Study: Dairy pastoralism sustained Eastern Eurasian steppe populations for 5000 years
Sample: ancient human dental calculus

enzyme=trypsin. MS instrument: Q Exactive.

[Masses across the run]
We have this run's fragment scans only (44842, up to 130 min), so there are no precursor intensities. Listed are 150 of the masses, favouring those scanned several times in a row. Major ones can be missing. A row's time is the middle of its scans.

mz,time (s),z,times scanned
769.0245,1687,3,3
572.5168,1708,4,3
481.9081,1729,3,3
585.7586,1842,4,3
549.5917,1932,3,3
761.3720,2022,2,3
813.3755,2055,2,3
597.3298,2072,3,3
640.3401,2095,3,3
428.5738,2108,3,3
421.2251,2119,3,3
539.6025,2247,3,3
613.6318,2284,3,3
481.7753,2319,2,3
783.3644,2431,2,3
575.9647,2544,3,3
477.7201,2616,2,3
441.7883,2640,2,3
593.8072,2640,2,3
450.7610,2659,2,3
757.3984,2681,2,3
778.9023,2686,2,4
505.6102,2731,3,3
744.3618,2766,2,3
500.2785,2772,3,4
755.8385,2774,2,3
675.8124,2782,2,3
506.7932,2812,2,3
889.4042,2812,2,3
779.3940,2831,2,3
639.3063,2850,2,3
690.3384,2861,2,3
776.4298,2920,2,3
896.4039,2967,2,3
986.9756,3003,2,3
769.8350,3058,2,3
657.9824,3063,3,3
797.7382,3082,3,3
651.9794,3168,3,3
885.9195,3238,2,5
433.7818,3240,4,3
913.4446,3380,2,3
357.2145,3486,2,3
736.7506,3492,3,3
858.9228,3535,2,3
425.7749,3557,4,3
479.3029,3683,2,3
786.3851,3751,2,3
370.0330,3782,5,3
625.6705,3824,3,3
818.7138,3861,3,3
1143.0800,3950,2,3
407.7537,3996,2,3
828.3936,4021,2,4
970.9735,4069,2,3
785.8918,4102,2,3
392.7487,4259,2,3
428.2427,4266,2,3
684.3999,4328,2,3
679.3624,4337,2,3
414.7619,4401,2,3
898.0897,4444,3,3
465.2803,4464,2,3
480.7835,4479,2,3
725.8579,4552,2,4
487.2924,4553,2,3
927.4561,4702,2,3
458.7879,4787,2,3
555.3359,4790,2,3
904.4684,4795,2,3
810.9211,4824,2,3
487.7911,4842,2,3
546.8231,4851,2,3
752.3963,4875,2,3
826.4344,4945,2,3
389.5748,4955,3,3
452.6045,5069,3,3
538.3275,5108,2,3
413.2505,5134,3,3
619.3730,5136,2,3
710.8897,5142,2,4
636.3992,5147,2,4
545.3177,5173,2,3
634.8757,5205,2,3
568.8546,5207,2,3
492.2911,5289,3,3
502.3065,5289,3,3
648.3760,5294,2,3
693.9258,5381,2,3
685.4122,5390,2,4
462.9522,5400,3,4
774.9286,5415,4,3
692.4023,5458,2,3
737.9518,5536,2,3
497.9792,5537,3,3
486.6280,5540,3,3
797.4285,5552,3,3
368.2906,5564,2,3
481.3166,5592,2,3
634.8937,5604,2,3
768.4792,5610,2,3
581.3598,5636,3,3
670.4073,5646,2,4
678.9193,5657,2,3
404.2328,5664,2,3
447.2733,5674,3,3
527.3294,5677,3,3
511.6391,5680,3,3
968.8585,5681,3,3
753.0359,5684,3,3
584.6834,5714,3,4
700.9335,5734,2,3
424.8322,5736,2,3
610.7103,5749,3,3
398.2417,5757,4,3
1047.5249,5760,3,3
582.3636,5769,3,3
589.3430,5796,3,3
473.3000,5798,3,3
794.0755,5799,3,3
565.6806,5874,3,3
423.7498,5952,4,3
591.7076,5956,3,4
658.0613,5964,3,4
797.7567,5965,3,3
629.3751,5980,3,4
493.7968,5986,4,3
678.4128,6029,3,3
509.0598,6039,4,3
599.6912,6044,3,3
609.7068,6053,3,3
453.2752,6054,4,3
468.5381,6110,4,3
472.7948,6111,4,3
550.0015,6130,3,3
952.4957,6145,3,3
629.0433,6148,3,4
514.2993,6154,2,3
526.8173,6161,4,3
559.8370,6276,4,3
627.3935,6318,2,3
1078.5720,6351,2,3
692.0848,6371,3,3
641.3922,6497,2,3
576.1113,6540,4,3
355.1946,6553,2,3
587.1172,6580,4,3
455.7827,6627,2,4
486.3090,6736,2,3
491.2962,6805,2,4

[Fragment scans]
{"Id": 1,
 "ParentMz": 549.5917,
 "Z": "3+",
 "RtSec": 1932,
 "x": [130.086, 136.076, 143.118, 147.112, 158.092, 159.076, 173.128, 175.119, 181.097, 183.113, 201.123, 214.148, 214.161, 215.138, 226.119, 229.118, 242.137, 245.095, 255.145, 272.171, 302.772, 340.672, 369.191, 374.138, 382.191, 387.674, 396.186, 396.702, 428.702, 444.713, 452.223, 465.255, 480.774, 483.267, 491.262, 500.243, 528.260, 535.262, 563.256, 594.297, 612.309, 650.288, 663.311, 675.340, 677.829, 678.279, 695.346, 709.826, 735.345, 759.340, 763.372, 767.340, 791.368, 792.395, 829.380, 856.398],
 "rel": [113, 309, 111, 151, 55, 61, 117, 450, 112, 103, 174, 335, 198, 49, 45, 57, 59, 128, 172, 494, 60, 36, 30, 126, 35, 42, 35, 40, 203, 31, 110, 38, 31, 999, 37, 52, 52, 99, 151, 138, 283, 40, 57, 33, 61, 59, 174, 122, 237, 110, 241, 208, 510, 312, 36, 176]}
Marked peaks:
mz,ion
483.267,y4
791.368,b6
272.171,y2
175.119,y1
792.395,y7-CH4SO
136.076,Y immonium
612.309,y5
763.372,a6
735.345,y12-CH4SO++
767.340,y12++
428.702,y7++
856.398,y7
201.123,a2
695.346,y6-CH4SO
255.145,y2-NH3
563.256,internal-N[Deamidated]RYQ
594.297,y5-H2O
245.095,internal-PM[Oxidation]
374.138,internal-PM[Oxidation]E
709.826,y11++
759.340,y6
677.829,y11-CH4SO++
242.137,y4++
229.118,b2
663.311,b5
158.092,y1-NH3
528.260,prec-CH4SO+++
500.243,b4
226.119,internal-QP
387.674,b6-NH3++
396.702,y7-CH4SO++
465.255,y4-H2O
396.186,b6++
444.713,b7++
369.191,y3-NH3
Call: LDN[Deamidated]RYQPM[Oxidation]EPNPR
Chance of being right: 98%

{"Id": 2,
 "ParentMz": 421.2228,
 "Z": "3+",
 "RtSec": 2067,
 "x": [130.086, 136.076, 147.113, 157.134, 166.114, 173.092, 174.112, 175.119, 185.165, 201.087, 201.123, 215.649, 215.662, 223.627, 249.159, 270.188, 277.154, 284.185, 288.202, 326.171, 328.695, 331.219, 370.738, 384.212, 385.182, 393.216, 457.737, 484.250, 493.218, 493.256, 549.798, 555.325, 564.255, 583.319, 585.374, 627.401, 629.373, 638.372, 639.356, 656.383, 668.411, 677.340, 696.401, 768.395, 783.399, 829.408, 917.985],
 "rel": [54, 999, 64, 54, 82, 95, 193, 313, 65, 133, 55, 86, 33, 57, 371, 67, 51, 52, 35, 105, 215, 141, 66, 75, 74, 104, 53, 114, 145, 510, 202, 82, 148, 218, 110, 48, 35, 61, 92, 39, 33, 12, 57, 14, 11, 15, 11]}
Marked peaks:
mz,ion
136.076,Y immonium
493.256,y8++
249.159,a2
175.119,y1
328.695,y5++
549.798,y9++
331.219,y2
201.087,internal-AE
484.250,y8-H2O++
326.171,internal-PIN[Deamidated]
393.216,y6++
173.092,internal-AE-CO
639.356,y5-NH3
166.114,y2++
384.212,y6-H2O++
223.627,y3++
457.737,y7++
277.154,b2
656.383,y5
768.395,y6-NH3
Call: YLAEEPIN[Deamidated]RR
Chance of being right: 99%

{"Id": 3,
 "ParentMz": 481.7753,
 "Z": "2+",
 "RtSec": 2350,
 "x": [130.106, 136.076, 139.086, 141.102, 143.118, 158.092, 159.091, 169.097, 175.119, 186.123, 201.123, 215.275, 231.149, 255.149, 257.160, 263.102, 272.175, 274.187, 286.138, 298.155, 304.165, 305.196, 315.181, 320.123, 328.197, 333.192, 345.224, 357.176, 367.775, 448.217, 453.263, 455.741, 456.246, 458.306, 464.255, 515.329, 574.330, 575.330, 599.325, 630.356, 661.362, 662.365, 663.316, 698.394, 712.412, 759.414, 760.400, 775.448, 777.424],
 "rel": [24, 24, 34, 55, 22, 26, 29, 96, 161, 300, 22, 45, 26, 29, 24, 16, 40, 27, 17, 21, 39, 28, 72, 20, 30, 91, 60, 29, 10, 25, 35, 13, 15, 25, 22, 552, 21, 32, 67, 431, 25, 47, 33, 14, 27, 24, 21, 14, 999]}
Marked peaks:
mz,ion
777.424,y7
515.329,y5
630.356,y6
186.123,b2
175.119,y1
169.097,b2-NH3
333.192,b3
315.181,b3-H2O
345.224,y3
453.263,y8++
328.197,y3-NH3
357.176,internal-DGLA
305.196,a3
274.187,y2
158.092,y1-NH3
448.217,b4
458.306,y4
257.160,y2-NH3
759.414,y7-H2O
760.400,y7-NH3
320.123,internal-FDG
286.138,internal-DGL
263.102,internal-FD
Call: GKFDGLAVR
Chance of being right: 99%

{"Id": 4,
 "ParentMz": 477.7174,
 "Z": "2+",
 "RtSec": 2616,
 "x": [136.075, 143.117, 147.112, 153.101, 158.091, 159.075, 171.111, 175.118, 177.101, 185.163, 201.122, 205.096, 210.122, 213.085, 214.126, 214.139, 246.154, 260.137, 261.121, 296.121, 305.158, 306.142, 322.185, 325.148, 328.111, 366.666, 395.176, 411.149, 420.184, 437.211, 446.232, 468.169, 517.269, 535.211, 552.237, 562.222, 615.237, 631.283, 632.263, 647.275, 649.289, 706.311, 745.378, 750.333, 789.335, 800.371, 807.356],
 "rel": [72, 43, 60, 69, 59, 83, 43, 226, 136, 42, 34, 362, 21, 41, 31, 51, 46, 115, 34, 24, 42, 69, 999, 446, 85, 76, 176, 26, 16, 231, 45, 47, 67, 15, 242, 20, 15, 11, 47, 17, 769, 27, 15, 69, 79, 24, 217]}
Marked peaks:
mz,ion
322.185,y2
649.289,y5
325.148,y5++
205.096,b2
552.237,y4
437.211,y3
175.118,y1
807.356,y7
395.176,y7-H2O++
177.101,a2
328.111,internal-PDD
159.075,internal-GT
366.666,y6-H2O++
306.142,b3
750.333,y6
158.091,y1-NH3
632.263,y5-NH3
305.158,y2-NH3
213.085,internal-PD
420.184,y3-NH3
535.211,y4-NH3
615.237,b6-H2O
631.283,y5-H2O
Call: FGTPDDFR
Chance of being right: 90%

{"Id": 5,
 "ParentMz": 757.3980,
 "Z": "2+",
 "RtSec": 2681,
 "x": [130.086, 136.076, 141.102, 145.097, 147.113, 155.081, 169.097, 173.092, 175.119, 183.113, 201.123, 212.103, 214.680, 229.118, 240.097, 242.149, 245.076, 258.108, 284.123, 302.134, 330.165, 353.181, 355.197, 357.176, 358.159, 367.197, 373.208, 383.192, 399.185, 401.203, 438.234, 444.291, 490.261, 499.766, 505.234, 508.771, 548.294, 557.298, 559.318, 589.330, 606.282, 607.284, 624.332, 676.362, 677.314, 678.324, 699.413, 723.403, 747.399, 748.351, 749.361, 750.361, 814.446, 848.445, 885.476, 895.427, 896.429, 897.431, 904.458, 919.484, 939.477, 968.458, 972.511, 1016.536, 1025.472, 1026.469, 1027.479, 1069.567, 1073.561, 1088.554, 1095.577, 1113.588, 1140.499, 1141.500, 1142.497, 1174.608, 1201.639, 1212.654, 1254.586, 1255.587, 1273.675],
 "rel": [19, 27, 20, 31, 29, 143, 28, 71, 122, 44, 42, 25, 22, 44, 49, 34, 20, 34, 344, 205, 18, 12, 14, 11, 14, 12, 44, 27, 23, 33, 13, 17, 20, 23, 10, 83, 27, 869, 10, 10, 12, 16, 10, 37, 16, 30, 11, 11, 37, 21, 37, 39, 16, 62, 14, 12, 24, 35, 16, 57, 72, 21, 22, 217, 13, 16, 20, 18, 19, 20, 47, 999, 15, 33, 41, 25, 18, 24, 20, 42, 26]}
Marked peaks:
mz,ion
1113.588,y11
557.298,y11++
284.123,b3-H2O
1016.536,y10
302.134,b3
155.081,b2-H2O
175.119,y1
508.771,y10++
173.092,b2
848.445,y8
919.484,y9
1095.577,y11-H2O
183.113,internal-VT-H2O
373.208,a4
229.118,internal-EV
201.123,internal-VT
747.399,y7
676.362,y6
401.203,b4
145.097,a2
169.097,internal-PA
548.294,y11-H2O++
383.192,b4-H2O
1212.654,y12
499.766,y10-H2O++
490.261,y4
141.102,internal-PA-CO
330.165,internal-TEV
438.234,internal-PPATA
367.197,internal-PPAT
589.330,y5
Call: ATEVPPATASVVTDR
Chance of being right: 99%

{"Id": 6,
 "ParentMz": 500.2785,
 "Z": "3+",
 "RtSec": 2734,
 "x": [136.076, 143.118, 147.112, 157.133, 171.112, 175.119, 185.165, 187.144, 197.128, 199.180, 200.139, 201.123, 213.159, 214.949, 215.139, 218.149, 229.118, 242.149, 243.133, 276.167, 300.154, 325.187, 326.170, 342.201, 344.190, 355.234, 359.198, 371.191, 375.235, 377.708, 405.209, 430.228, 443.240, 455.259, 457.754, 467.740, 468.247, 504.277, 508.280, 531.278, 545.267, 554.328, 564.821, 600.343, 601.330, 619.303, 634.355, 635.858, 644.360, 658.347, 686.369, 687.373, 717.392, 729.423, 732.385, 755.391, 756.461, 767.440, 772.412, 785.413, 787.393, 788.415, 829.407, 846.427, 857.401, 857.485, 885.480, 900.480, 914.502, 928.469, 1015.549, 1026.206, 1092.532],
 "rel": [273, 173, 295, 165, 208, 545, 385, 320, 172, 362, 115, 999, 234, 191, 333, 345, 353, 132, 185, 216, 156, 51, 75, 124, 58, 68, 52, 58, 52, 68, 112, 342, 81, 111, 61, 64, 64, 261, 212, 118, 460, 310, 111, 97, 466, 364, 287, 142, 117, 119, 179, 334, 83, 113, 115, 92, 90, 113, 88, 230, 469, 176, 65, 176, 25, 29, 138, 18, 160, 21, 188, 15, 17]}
Marked peaks:
mz,ion
201.123,a2
175.119,y1
601.330,y5
229.118,b2
504.277,y4
276.167,y2
508.280,y9++
1015.549,y9
914.502,y8
300.154,b3
635.858,y12++
729.423,y6
564.821,y10++
600.343,y11++
326.170,internal-PQ[Deamidated]V
457.754,y8++
371.191,b4
375.235,y3
857.485,y7
Call: DLAAITGQKPQ[Deamidated]VTR
Chance of being right: 99%

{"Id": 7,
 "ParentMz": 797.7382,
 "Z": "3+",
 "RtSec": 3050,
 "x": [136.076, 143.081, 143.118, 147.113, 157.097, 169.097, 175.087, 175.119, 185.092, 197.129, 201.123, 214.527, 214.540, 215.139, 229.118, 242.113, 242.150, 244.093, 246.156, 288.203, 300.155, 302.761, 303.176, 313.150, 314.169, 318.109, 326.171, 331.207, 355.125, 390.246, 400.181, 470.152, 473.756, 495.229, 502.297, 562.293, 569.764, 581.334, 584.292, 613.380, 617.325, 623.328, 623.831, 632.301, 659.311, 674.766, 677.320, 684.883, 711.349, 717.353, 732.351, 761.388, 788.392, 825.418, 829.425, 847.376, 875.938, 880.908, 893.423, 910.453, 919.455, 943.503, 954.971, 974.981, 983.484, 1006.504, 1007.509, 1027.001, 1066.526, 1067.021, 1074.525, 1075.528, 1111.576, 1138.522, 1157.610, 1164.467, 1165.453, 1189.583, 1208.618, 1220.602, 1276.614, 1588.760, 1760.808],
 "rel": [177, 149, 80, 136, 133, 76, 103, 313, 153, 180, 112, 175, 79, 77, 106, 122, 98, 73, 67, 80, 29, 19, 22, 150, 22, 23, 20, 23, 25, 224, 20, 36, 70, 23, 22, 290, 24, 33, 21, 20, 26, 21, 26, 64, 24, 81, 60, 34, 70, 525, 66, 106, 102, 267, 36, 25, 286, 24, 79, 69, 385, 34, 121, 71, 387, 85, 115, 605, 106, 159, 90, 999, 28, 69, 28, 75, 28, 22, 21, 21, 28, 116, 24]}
Marked peaks:
mz,ion
1027.001,y20++
717.353,y21+++
983.484,y19++
919.455,y17++
175.119,y1
562.293,y5
875.938,y16++
825.418,y15++
390.246,y3
197.129,internal-VP
1067.021,y21-NH3++
185.092,internal-PS
313.150,internal-PSGA
143.081,b2
157.097,internal-PS-CO
242.113,internal-PSG
954.971,y18++
201.123,internal-VE-CO
761.388,y13++
1066.526,y21-H2O++
229.118,internal-VE
788.392,y14-NH3++
242.150,b3
473.756,y8++
910.453,y17-H2O++
677.320,y6
300.155,internal-EAV
623.831,y11++ iso1
659.311,y6-H2O
623.328,y11++
400.181,internal-PSGAS
Call: AAVPSGASTGAFEAVELRDGDKSR
Chance of being right: 99%

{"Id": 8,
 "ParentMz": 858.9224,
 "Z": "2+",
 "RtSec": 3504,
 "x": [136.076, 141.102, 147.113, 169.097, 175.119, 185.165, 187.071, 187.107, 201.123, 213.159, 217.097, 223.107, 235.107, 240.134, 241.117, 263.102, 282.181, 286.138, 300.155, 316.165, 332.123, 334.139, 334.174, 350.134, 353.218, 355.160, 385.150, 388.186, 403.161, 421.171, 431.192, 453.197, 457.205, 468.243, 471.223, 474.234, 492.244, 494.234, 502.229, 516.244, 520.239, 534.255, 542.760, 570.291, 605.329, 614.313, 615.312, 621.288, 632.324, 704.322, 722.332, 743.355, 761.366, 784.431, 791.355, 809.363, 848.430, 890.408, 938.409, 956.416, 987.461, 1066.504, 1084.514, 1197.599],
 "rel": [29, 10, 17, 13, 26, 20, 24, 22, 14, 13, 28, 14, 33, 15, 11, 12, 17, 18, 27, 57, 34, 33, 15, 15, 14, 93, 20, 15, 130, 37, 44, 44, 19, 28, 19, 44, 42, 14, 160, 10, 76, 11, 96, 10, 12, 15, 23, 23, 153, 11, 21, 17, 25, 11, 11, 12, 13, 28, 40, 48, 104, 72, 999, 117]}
Marked peaks:
mz,ion
1084.514,y10
502.229,b5-H2O
632.324,y6
403.161,b4-H2O
1197.599,y11
987.461,y9
542.760,y10++
520.239,b5
1066.504,y10-H2O
316.165,internal-FSV-H2O
453.197,internal-PPEE
492.244,a5
421.171,b4
332.123,internal-DFS-H2O
235.107,internal-FS
334.139,b3
890.408,y8
217.097,internal-FS-H2O
761.366,y7
187.071,b2
615.312,b6-H2O
621.288,internal-PPEEPA
187.107,internal-SV
185.165,internal-VI-CO
147.113,y1
743.355,y7-H2O
350.134,internal-DFS
334.174,internal-FSV
614.313,y6-H2O
494.234,y9++
213.159,internal-VI
169.097,internal-PA
263.102,internal-DF
141.102,internal-PA-CO
Call: ADFSVIPPEEPATSEK
Chance of being right: 99%

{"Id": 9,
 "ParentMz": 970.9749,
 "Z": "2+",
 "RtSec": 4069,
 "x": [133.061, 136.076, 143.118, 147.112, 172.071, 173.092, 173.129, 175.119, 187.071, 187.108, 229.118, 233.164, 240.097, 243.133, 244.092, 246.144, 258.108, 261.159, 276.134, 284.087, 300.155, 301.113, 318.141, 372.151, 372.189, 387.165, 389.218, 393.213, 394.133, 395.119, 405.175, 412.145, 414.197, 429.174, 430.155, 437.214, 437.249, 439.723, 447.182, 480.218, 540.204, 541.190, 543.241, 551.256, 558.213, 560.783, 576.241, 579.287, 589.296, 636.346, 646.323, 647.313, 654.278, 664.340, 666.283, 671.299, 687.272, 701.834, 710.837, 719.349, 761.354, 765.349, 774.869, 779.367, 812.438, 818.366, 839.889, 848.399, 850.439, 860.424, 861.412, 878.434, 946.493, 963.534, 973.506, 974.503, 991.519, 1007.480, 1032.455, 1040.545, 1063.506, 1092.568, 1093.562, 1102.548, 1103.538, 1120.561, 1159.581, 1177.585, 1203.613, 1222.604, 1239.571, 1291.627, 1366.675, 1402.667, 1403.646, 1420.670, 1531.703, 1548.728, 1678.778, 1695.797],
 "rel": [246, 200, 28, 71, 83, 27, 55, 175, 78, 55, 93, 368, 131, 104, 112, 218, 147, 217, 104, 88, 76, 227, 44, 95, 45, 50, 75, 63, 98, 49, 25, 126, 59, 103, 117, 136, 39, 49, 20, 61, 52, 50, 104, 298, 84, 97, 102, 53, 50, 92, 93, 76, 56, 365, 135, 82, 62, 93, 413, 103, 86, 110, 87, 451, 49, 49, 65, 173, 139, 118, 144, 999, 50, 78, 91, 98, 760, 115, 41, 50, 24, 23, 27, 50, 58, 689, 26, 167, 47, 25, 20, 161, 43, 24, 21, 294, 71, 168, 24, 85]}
Marked peaks:
mz,ion
878.434,b8
991.519,b9
1120.561,b10
779.367,b7
710.837,b13++
233.164,internal-FI-CO
664.340,b6
551.256,b5
1420.670,b13
133.061,y1
301.113,internal-EGN
246.144,y2
261.159,internal-FI
848.399,b15++
1548.728,b14
1177.585,b11
1291.627,b12
258.108,internal-EQ
861.412,b8-NH3
850.439,a8
437.214,b4
240.097,internal-EQ-H2O
860.424,b8-H2O
430.155,internal-EGNE
244.092,internal-NE
276.134,internal-QF
243.133,internal-LE
429.174,internal-GNEQ
974.503,b9-H2O iso1
560.783,b10++
372.151,internal-NEQ
646.323,b12++
229.118,y2-NH3
701.834,b13-H2O++
636.346,a6
973.506,b9-H2O
774.869,b14++
761.354,b7-H2O
1695.797,b15
172.071,internal-GN
187.071,internal-GE
300.155,b3
647.313,b6-NH3
389.218,internal-QFI
1531.703,b14-NH3
839.889,b15-NH3++
393.213,y3
480.218,internal-HNID
414.197,internal-LEGN
1103.538,b10-NH3
387.165,internal-EQF-H2O
1102.548,b10-H2O
589.296,b11++
439.723,b8++
143.118,a2
1159.581,b11-H2O
405.175,internal-EQF
1063.506,y9
1678.778,b15-NH3
1402.667,b13-H2O
1092.568,a10
1403.646,b13-NH3
Call: LGEHNIDVLEGNEQFIN
Chance of being right: 99%

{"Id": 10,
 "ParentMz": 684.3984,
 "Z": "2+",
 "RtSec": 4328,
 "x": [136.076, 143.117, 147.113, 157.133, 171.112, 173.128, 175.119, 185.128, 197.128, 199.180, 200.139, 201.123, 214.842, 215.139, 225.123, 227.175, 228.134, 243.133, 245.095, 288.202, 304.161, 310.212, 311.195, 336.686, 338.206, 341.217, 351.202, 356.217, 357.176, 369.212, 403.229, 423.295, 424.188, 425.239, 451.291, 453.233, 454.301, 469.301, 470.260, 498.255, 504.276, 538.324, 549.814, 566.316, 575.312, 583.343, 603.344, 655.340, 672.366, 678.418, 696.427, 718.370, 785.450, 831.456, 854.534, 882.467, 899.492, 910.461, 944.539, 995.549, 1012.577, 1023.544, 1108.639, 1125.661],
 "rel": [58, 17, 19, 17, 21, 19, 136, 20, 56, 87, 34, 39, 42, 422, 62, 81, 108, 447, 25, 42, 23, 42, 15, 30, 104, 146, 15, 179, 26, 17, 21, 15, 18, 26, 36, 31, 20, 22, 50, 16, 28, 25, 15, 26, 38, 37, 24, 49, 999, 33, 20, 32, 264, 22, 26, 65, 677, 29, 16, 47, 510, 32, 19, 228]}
Marked peaks:
mz,ion
672.366,y6
899.492,y8
1012.577,y9
243.133,b2
215.139,a2
785.450,y7
1125.661,y10
356.217,b3
341.217,internal-ILN
175.119,y1
228.134,internal-LN
338.206,b3-H2O
199.180,internal-II-CO
227.175,internal-II
882.467,y8-NH3
225.123,b2-H2O
655.340,y6-NH3
995.549,y9-NH3
201.123,internal-TV
575.312,y5
583.343,b5
451.291,b4-H2O
200.139,internal-LN-CO
678.418,b6-H2O
336.686,y6++
504.276,y4
566.316,b5-NH3
304.161,y2
469.301,b4
403.229,y3
454.301,internal-IILN
696.427,b6
173.128,internal-TV-CO
1108.639,y10-NH3
369.212,internal-PATV
498.255,internal-PATVE
Call: EIILNLPATVER
Chance of being right: 50%
Could also be: EIIINLPATVER (50%)
These differ only by I and L, which have the same mass.

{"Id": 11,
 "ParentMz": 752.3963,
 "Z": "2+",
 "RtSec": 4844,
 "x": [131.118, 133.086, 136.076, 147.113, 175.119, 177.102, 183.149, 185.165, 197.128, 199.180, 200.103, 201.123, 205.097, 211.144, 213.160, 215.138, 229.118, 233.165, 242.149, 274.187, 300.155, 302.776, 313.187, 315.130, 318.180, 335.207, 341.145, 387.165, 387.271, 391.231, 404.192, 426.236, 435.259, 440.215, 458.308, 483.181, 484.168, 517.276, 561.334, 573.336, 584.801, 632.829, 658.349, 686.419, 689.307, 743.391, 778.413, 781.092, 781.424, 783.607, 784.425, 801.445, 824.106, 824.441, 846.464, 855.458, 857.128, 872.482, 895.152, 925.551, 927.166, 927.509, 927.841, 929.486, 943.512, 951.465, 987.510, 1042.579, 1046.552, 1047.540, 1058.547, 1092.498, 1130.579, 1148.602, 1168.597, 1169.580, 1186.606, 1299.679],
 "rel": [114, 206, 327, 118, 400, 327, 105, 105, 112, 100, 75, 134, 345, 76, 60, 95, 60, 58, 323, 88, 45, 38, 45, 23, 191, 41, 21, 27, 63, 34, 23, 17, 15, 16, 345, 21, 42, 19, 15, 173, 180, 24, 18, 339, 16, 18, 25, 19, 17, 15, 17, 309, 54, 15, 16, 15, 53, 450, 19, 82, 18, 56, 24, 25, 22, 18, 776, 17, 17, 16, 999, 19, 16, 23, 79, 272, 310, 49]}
Marked peaks:
mz,ion
1058.547,y10
987.510,y9
872.482,y8
175.119,y1
205.097,b2
458.308,y4
686.419,y6
177.102,a2
242.149,internal-LQ
1186.606,y11
801.445,y7
1169.580,y11-NH3
318.180,b3
584.801,y11-H2O++
573.336,y5
201.123,internal-DL-CO
185.165,internal-LV-CO
274.187,y2
1168.597,y11-H2O
200.103,internal-QA
387.271,y3
229.118,internal-DL
213.160,internal-LV
1299.679,y12
313.187,internal-LQA
300.155,internal-ADL
315.130,internal-QAD
517.276,b5
743.391,prec-H2O++
784.425,y7-NH3
855.458,y8-NH3
Call: GFLQADADLDALVR
Chance of being right: 99%

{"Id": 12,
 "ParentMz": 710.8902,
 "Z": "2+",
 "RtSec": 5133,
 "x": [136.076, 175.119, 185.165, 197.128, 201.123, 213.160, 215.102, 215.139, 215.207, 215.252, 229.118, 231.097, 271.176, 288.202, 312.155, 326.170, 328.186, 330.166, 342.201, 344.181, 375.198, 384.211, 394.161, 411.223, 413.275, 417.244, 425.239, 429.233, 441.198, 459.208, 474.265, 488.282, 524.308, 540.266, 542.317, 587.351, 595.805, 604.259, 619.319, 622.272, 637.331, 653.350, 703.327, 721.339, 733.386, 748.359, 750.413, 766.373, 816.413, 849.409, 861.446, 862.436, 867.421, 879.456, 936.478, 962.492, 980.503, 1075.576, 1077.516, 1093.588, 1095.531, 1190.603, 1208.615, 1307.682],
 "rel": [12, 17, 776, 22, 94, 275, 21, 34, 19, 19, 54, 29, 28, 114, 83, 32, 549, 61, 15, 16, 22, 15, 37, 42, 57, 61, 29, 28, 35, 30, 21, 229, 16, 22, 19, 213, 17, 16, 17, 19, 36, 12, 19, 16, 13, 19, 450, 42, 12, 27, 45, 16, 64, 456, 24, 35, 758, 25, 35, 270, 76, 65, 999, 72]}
Marked peaks:
mz,ion
1208.615,y10
185.165,a2
980.503,y8
328.186,b3
879.456,y7
750.413,y6
213.160,b2
1093.588,y9
488.282,y4
587.351,y5
288.202,y2
201.123,internal-DL-CO
312.155,internal-DLT-H2O
1307.682,y11
1190.603,y10-H2O
330.166,internal-DLT
417.244,y3
229.118,internal-DL
861.446,y7-H2O
394.161,internal-TEY
962.492,y8-H2O
215.139,internal-LT
326.170,internal-LTE-H2O
459.208,internal-DLTE
231.097,internal-TE
271.176,y2-NH3
429.233,internal-VDLT
1075.576,y9-H2O
197.128,internal-LT-H2O
215.102,internal-VD
542.317,b5
595.805,y10-H2O++
524.308,b5-H2O
344.181,internal-LTE
862.436,y7-NH3
733.386,y6-NH3
136.076,Y immonium
653.350,b6-H2O
816.413,b7-H2O
Call: LVDLTEYVAERL
Chance of being right: 99%

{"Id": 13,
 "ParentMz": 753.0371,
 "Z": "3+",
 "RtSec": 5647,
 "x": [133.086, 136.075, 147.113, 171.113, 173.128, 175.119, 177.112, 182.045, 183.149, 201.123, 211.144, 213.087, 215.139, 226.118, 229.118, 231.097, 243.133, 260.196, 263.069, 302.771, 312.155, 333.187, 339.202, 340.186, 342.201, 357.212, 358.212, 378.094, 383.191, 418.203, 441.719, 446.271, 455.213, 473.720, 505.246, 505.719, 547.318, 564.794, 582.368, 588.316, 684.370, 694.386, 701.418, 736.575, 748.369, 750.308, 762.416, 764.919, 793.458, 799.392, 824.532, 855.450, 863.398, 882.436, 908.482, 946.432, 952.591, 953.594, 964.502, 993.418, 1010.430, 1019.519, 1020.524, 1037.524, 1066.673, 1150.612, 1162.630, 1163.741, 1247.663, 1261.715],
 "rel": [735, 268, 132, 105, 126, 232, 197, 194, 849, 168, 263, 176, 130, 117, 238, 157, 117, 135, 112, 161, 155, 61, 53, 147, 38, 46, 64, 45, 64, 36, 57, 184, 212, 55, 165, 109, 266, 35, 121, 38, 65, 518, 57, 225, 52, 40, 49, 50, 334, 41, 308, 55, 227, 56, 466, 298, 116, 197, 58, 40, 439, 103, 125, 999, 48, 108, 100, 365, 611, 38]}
Marked peaks:
mz,ion
1037.524,y9
1247.663,y11
694.386,y6
908.482,y8
1010.430,b8
793.458,y7
946.432,b8-CH4SO
547.318,y5
175.119,y1
863.398,b7
455.213,internal-PIED
446.271,y4
505.246,internal-PFLM[Oxidation]
340.186,internal-PIE
1020.524,y9-H2O iso1
263.069,b2
505.719,b8++
1150.612,y10
1019.519,y9-H2O
358.212,internal-PFL
333.187,y3
378.094,b3
799.392,b7-CH4SO
750.308,b6
Call: DM[Oxidation]DKPFLM[Oxidation]PIEDVFTITGR
Chance of being right: 99%

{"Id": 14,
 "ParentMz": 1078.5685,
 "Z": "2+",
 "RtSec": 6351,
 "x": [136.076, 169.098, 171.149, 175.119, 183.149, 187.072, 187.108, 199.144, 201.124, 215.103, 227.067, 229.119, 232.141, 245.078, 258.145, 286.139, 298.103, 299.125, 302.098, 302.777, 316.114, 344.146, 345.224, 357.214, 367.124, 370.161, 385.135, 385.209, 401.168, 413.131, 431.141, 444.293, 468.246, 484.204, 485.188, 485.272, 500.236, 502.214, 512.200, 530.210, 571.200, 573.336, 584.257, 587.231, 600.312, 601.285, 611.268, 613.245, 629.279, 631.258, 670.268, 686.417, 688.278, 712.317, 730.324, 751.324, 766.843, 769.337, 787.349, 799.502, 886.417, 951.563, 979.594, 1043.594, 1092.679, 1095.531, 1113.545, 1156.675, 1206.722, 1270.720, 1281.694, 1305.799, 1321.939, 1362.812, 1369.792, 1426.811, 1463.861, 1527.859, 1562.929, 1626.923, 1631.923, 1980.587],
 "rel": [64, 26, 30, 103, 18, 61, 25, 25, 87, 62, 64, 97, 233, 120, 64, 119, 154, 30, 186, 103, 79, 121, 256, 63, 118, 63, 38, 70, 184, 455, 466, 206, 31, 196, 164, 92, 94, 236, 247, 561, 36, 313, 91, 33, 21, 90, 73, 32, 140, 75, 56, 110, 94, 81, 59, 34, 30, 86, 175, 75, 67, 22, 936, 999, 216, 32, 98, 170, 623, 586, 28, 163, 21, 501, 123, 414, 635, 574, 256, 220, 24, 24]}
Marked peaks:
mz,ion
1043.594,y9
979.594,y9-CH4SO
1463.861,y14-CH4SO
1206.722,y11-CH4SO
1270.720,y11
1527.859,y14
530.210,b5
1362.812,y13-CH4SO
431.141,b4
413.131,b4-H2O
1426.811,y13
573.336,y5
1562.929,y15-CH4SO
345.224,y3
512.200,b5-H2O
502.214,a5
232.141,y2
1626.923,y15
1092.679,y10-CH4SO
444.293,y4
302.098,internal-DAD
401.168,internal-DADV
787.349,b8
1156.675,y10
1305.799,y12-CH4SO
298.103,b3-H2O
629.279,b6
1369.792,y12
245.078,b2
286.139,internal-ADV
686.417,y6
175.119,y1
1113.545,b11
229.119,internal-EV
601.285,a6
201.124,internal-VT
769.337,b8-H2O
712.317,b7-H2O
316.114,b3
799.502,y7
611.268,b6-H2O
385.209,internal-ADVV
886.417,b9
258.145,internal-VTG
227.067,b2-H2O
357.214,internal-VVTG
215.103,internal-DV
187.072,internal-DA
730.324,b7
1095.531,b11-H2O
171.149,internal-VV-CO
199.144,internal-VV
187.108,internal-DV-CO
Call: EDADVVTGVNLPM[Oxidation]LIEVLGR
Chance of being right: 99%

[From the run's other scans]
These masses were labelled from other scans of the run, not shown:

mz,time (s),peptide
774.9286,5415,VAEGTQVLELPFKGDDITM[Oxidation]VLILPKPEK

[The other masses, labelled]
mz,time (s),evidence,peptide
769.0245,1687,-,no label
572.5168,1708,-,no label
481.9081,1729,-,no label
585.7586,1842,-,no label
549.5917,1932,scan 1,LDN[Deamidated]RYQPM[Oxidation]EPNPR
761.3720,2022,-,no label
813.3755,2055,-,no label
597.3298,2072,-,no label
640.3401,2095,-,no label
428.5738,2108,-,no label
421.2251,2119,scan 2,YLAEEPIN[Deamidated]RR
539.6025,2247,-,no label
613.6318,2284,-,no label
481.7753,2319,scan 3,GKFDGLAVR
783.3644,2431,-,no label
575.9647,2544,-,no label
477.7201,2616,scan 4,FGTPDDFR
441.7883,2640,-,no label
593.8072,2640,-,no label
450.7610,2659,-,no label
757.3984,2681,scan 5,ATEVPPATASVVTDR
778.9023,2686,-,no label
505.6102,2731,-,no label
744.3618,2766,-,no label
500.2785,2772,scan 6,DLAAITGQKPQ[Deamidated]VTR
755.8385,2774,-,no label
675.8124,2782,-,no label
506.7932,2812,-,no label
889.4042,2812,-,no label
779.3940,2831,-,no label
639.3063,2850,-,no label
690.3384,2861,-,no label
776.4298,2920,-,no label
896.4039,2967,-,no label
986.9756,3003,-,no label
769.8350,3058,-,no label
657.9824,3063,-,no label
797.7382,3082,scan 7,AAVPSGASTGAFEAVELRDGDKSR
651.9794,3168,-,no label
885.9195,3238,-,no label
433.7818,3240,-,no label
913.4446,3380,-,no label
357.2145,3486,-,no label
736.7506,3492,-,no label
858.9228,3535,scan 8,ADFSVIPPEEPATSEK
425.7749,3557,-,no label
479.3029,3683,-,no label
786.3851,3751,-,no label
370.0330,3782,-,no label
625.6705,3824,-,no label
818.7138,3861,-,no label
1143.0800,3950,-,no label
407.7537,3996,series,"likely an ethoxylated polymer, one of a series with steps of C2H4O"
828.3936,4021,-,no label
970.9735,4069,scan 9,LGEHNIDVLEGNEQFIN
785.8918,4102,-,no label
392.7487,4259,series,"likely an ethoxylated polymer, one of a series with steps of C2H4O"
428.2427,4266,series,"likely an ethoxylated polymer, one of a series with steps of C2H4O"
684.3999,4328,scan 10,EIILNLPATVER (I or L uncertain)
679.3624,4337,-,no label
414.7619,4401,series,"likely an ethoxylated polymer, one of a series with steps of C2H4O"
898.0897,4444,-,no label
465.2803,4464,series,"likely an ethoxylated polymer, one of a series with steps of C2H4O"
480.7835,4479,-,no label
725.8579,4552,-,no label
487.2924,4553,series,"likely an ethoxylated polymer, one of a series with steps of C2H4O"
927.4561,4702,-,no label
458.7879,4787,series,"likely an ethoxylated polymer, one of a series with steps of C2H4O"
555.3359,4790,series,"likely an ethoxylated polymer, one of a series with steps of C2H4O"
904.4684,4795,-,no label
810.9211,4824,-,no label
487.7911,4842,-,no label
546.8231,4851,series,"likely an ethoxylated polymer, one of a series with steps of C2H4O"
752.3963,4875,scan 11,GFLQADADLDALVR
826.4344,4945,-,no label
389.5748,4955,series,"likely an ethoxylated polymer, one of a series with steps of C2H4O"
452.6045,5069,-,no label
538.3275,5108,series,"likely an ethoxylated polymer, one of a series with steps of C2H4O"
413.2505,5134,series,"likely an ethoxylated polymer, one of a series with steps of C2H4O"
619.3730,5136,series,"likely an ethoxylated polymer, one of a series with steps of C2H4O"
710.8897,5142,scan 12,LVDLTEYVAERL
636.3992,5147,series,"likely an ethoxylated polymer, one of a series with steps of C2H4O"
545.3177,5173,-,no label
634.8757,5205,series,"likely an ethoxylated polymer, one of a series with steps of C2H4O"
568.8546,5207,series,"likely an ethoxylated polymer, one of a series with steps of C2H4O"
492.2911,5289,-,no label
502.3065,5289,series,"likely an ethoxylated polymer, one of a series with steps of C2H4O"
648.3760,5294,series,"likely an ethoxylated polymer, one of a series with steps of C2H4O"
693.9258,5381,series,"likely an ethoxylated polymer, one of a series with steps of C2H4O"
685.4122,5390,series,"likely an ethoxylated polymer, one of a series with steps of C2H4O"
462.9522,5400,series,"likely an ethoxylated polymer, one of a series with steps of C2H4O"
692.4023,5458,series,"likely an ethoxylated polymer, one of a series with steps of C2H4O"
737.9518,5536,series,"likely an ethoxylated polymer, one of a series with steps of C2H4O"
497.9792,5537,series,"likely an ethoxylated polymer, one of a series with steps of C2H4O"
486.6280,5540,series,"likely an ethoxylated polymer, one of a series with steps of C2H4O"
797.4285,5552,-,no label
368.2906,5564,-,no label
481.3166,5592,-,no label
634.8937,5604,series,"likely an ethoxylated polymer, one of a series with steps of C2H4O"
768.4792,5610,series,"likely an ethoxylated polymer, one of a series with steps of C2H4O"
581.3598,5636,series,"likely an ethoxylated polymer, one of a series with steps of C2H4O"
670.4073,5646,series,"likely an ethoxylated polymer, one of a series with steps of C2H4O"
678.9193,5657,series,"likely an ethoxylated polymer, one of a series with steps of C2H4O"
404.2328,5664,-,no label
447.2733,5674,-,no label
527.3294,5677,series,"likely an ethoxylated polymer, one of a series with steps of C2H4O"
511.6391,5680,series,"likely an ethoxylated polymer, one of a series with steps of C2H4O"
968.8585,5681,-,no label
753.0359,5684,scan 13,DM[Oxidation]DKPFLM[Oxidation]PIEDVFTITGR
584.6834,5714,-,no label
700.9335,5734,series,"likely an ethoxylated polymer, one of a series with steps of C2H4O"
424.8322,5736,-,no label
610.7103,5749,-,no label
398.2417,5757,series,"likely an ethoxylated polymer, one of a series with steps of C2H4O"
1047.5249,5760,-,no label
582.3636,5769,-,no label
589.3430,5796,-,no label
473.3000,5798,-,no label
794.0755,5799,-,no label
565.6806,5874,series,"likely an ethoxylated polymer, one of a series with steps of C2H4O"
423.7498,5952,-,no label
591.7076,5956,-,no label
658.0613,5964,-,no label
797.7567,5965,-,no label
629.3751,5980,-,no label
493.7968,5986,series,"likely an ethoxylated polymer, one of a series with steps of C2H4O"
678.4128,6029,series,"likely an ethoxylated polymer, one of a series with steps of C2H4O"
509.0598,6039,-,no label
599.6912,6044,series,"likely an ethoxylated polymer, one of a series with steps of C2H4O"
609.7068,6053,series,"likely an ethoxylated polymer, one of a series with steps of C2H4O"
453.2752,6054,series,"likely an ethoxylated polymer, one of a series with steps of C2H4O"
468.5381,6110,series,"likely an ethoxylated polymer, one of a series with steps of C2H4O"
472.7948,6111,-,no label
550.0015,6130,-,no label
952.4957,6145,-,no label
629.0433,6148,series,"likely an ethoxylated polymer, one of a series with steps of C2H4O"
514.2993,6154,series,"likely an ethoxylated polymer, one of a series with steps of C2H4O"
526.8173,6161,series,"likely an ethoxylated polymer, one of a series with steps of C2H4O"
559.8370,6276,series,"likely an ethoxylated polymer, one of a series with steps of C2H4O"
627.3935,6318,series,"likely an ethoxylated polymer, one of a series with steps of C2H4O"
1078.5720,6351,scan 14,EDADVVTGVNLPM[Oxidation]LIEVLGR
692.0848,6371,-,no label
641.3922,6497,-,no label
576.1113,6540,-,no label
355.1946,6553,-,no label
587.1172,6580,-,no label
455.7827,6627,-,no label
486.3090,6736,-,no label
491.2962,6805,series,"likely an ethoxylated polymer, one of a series with steps of C2H4O"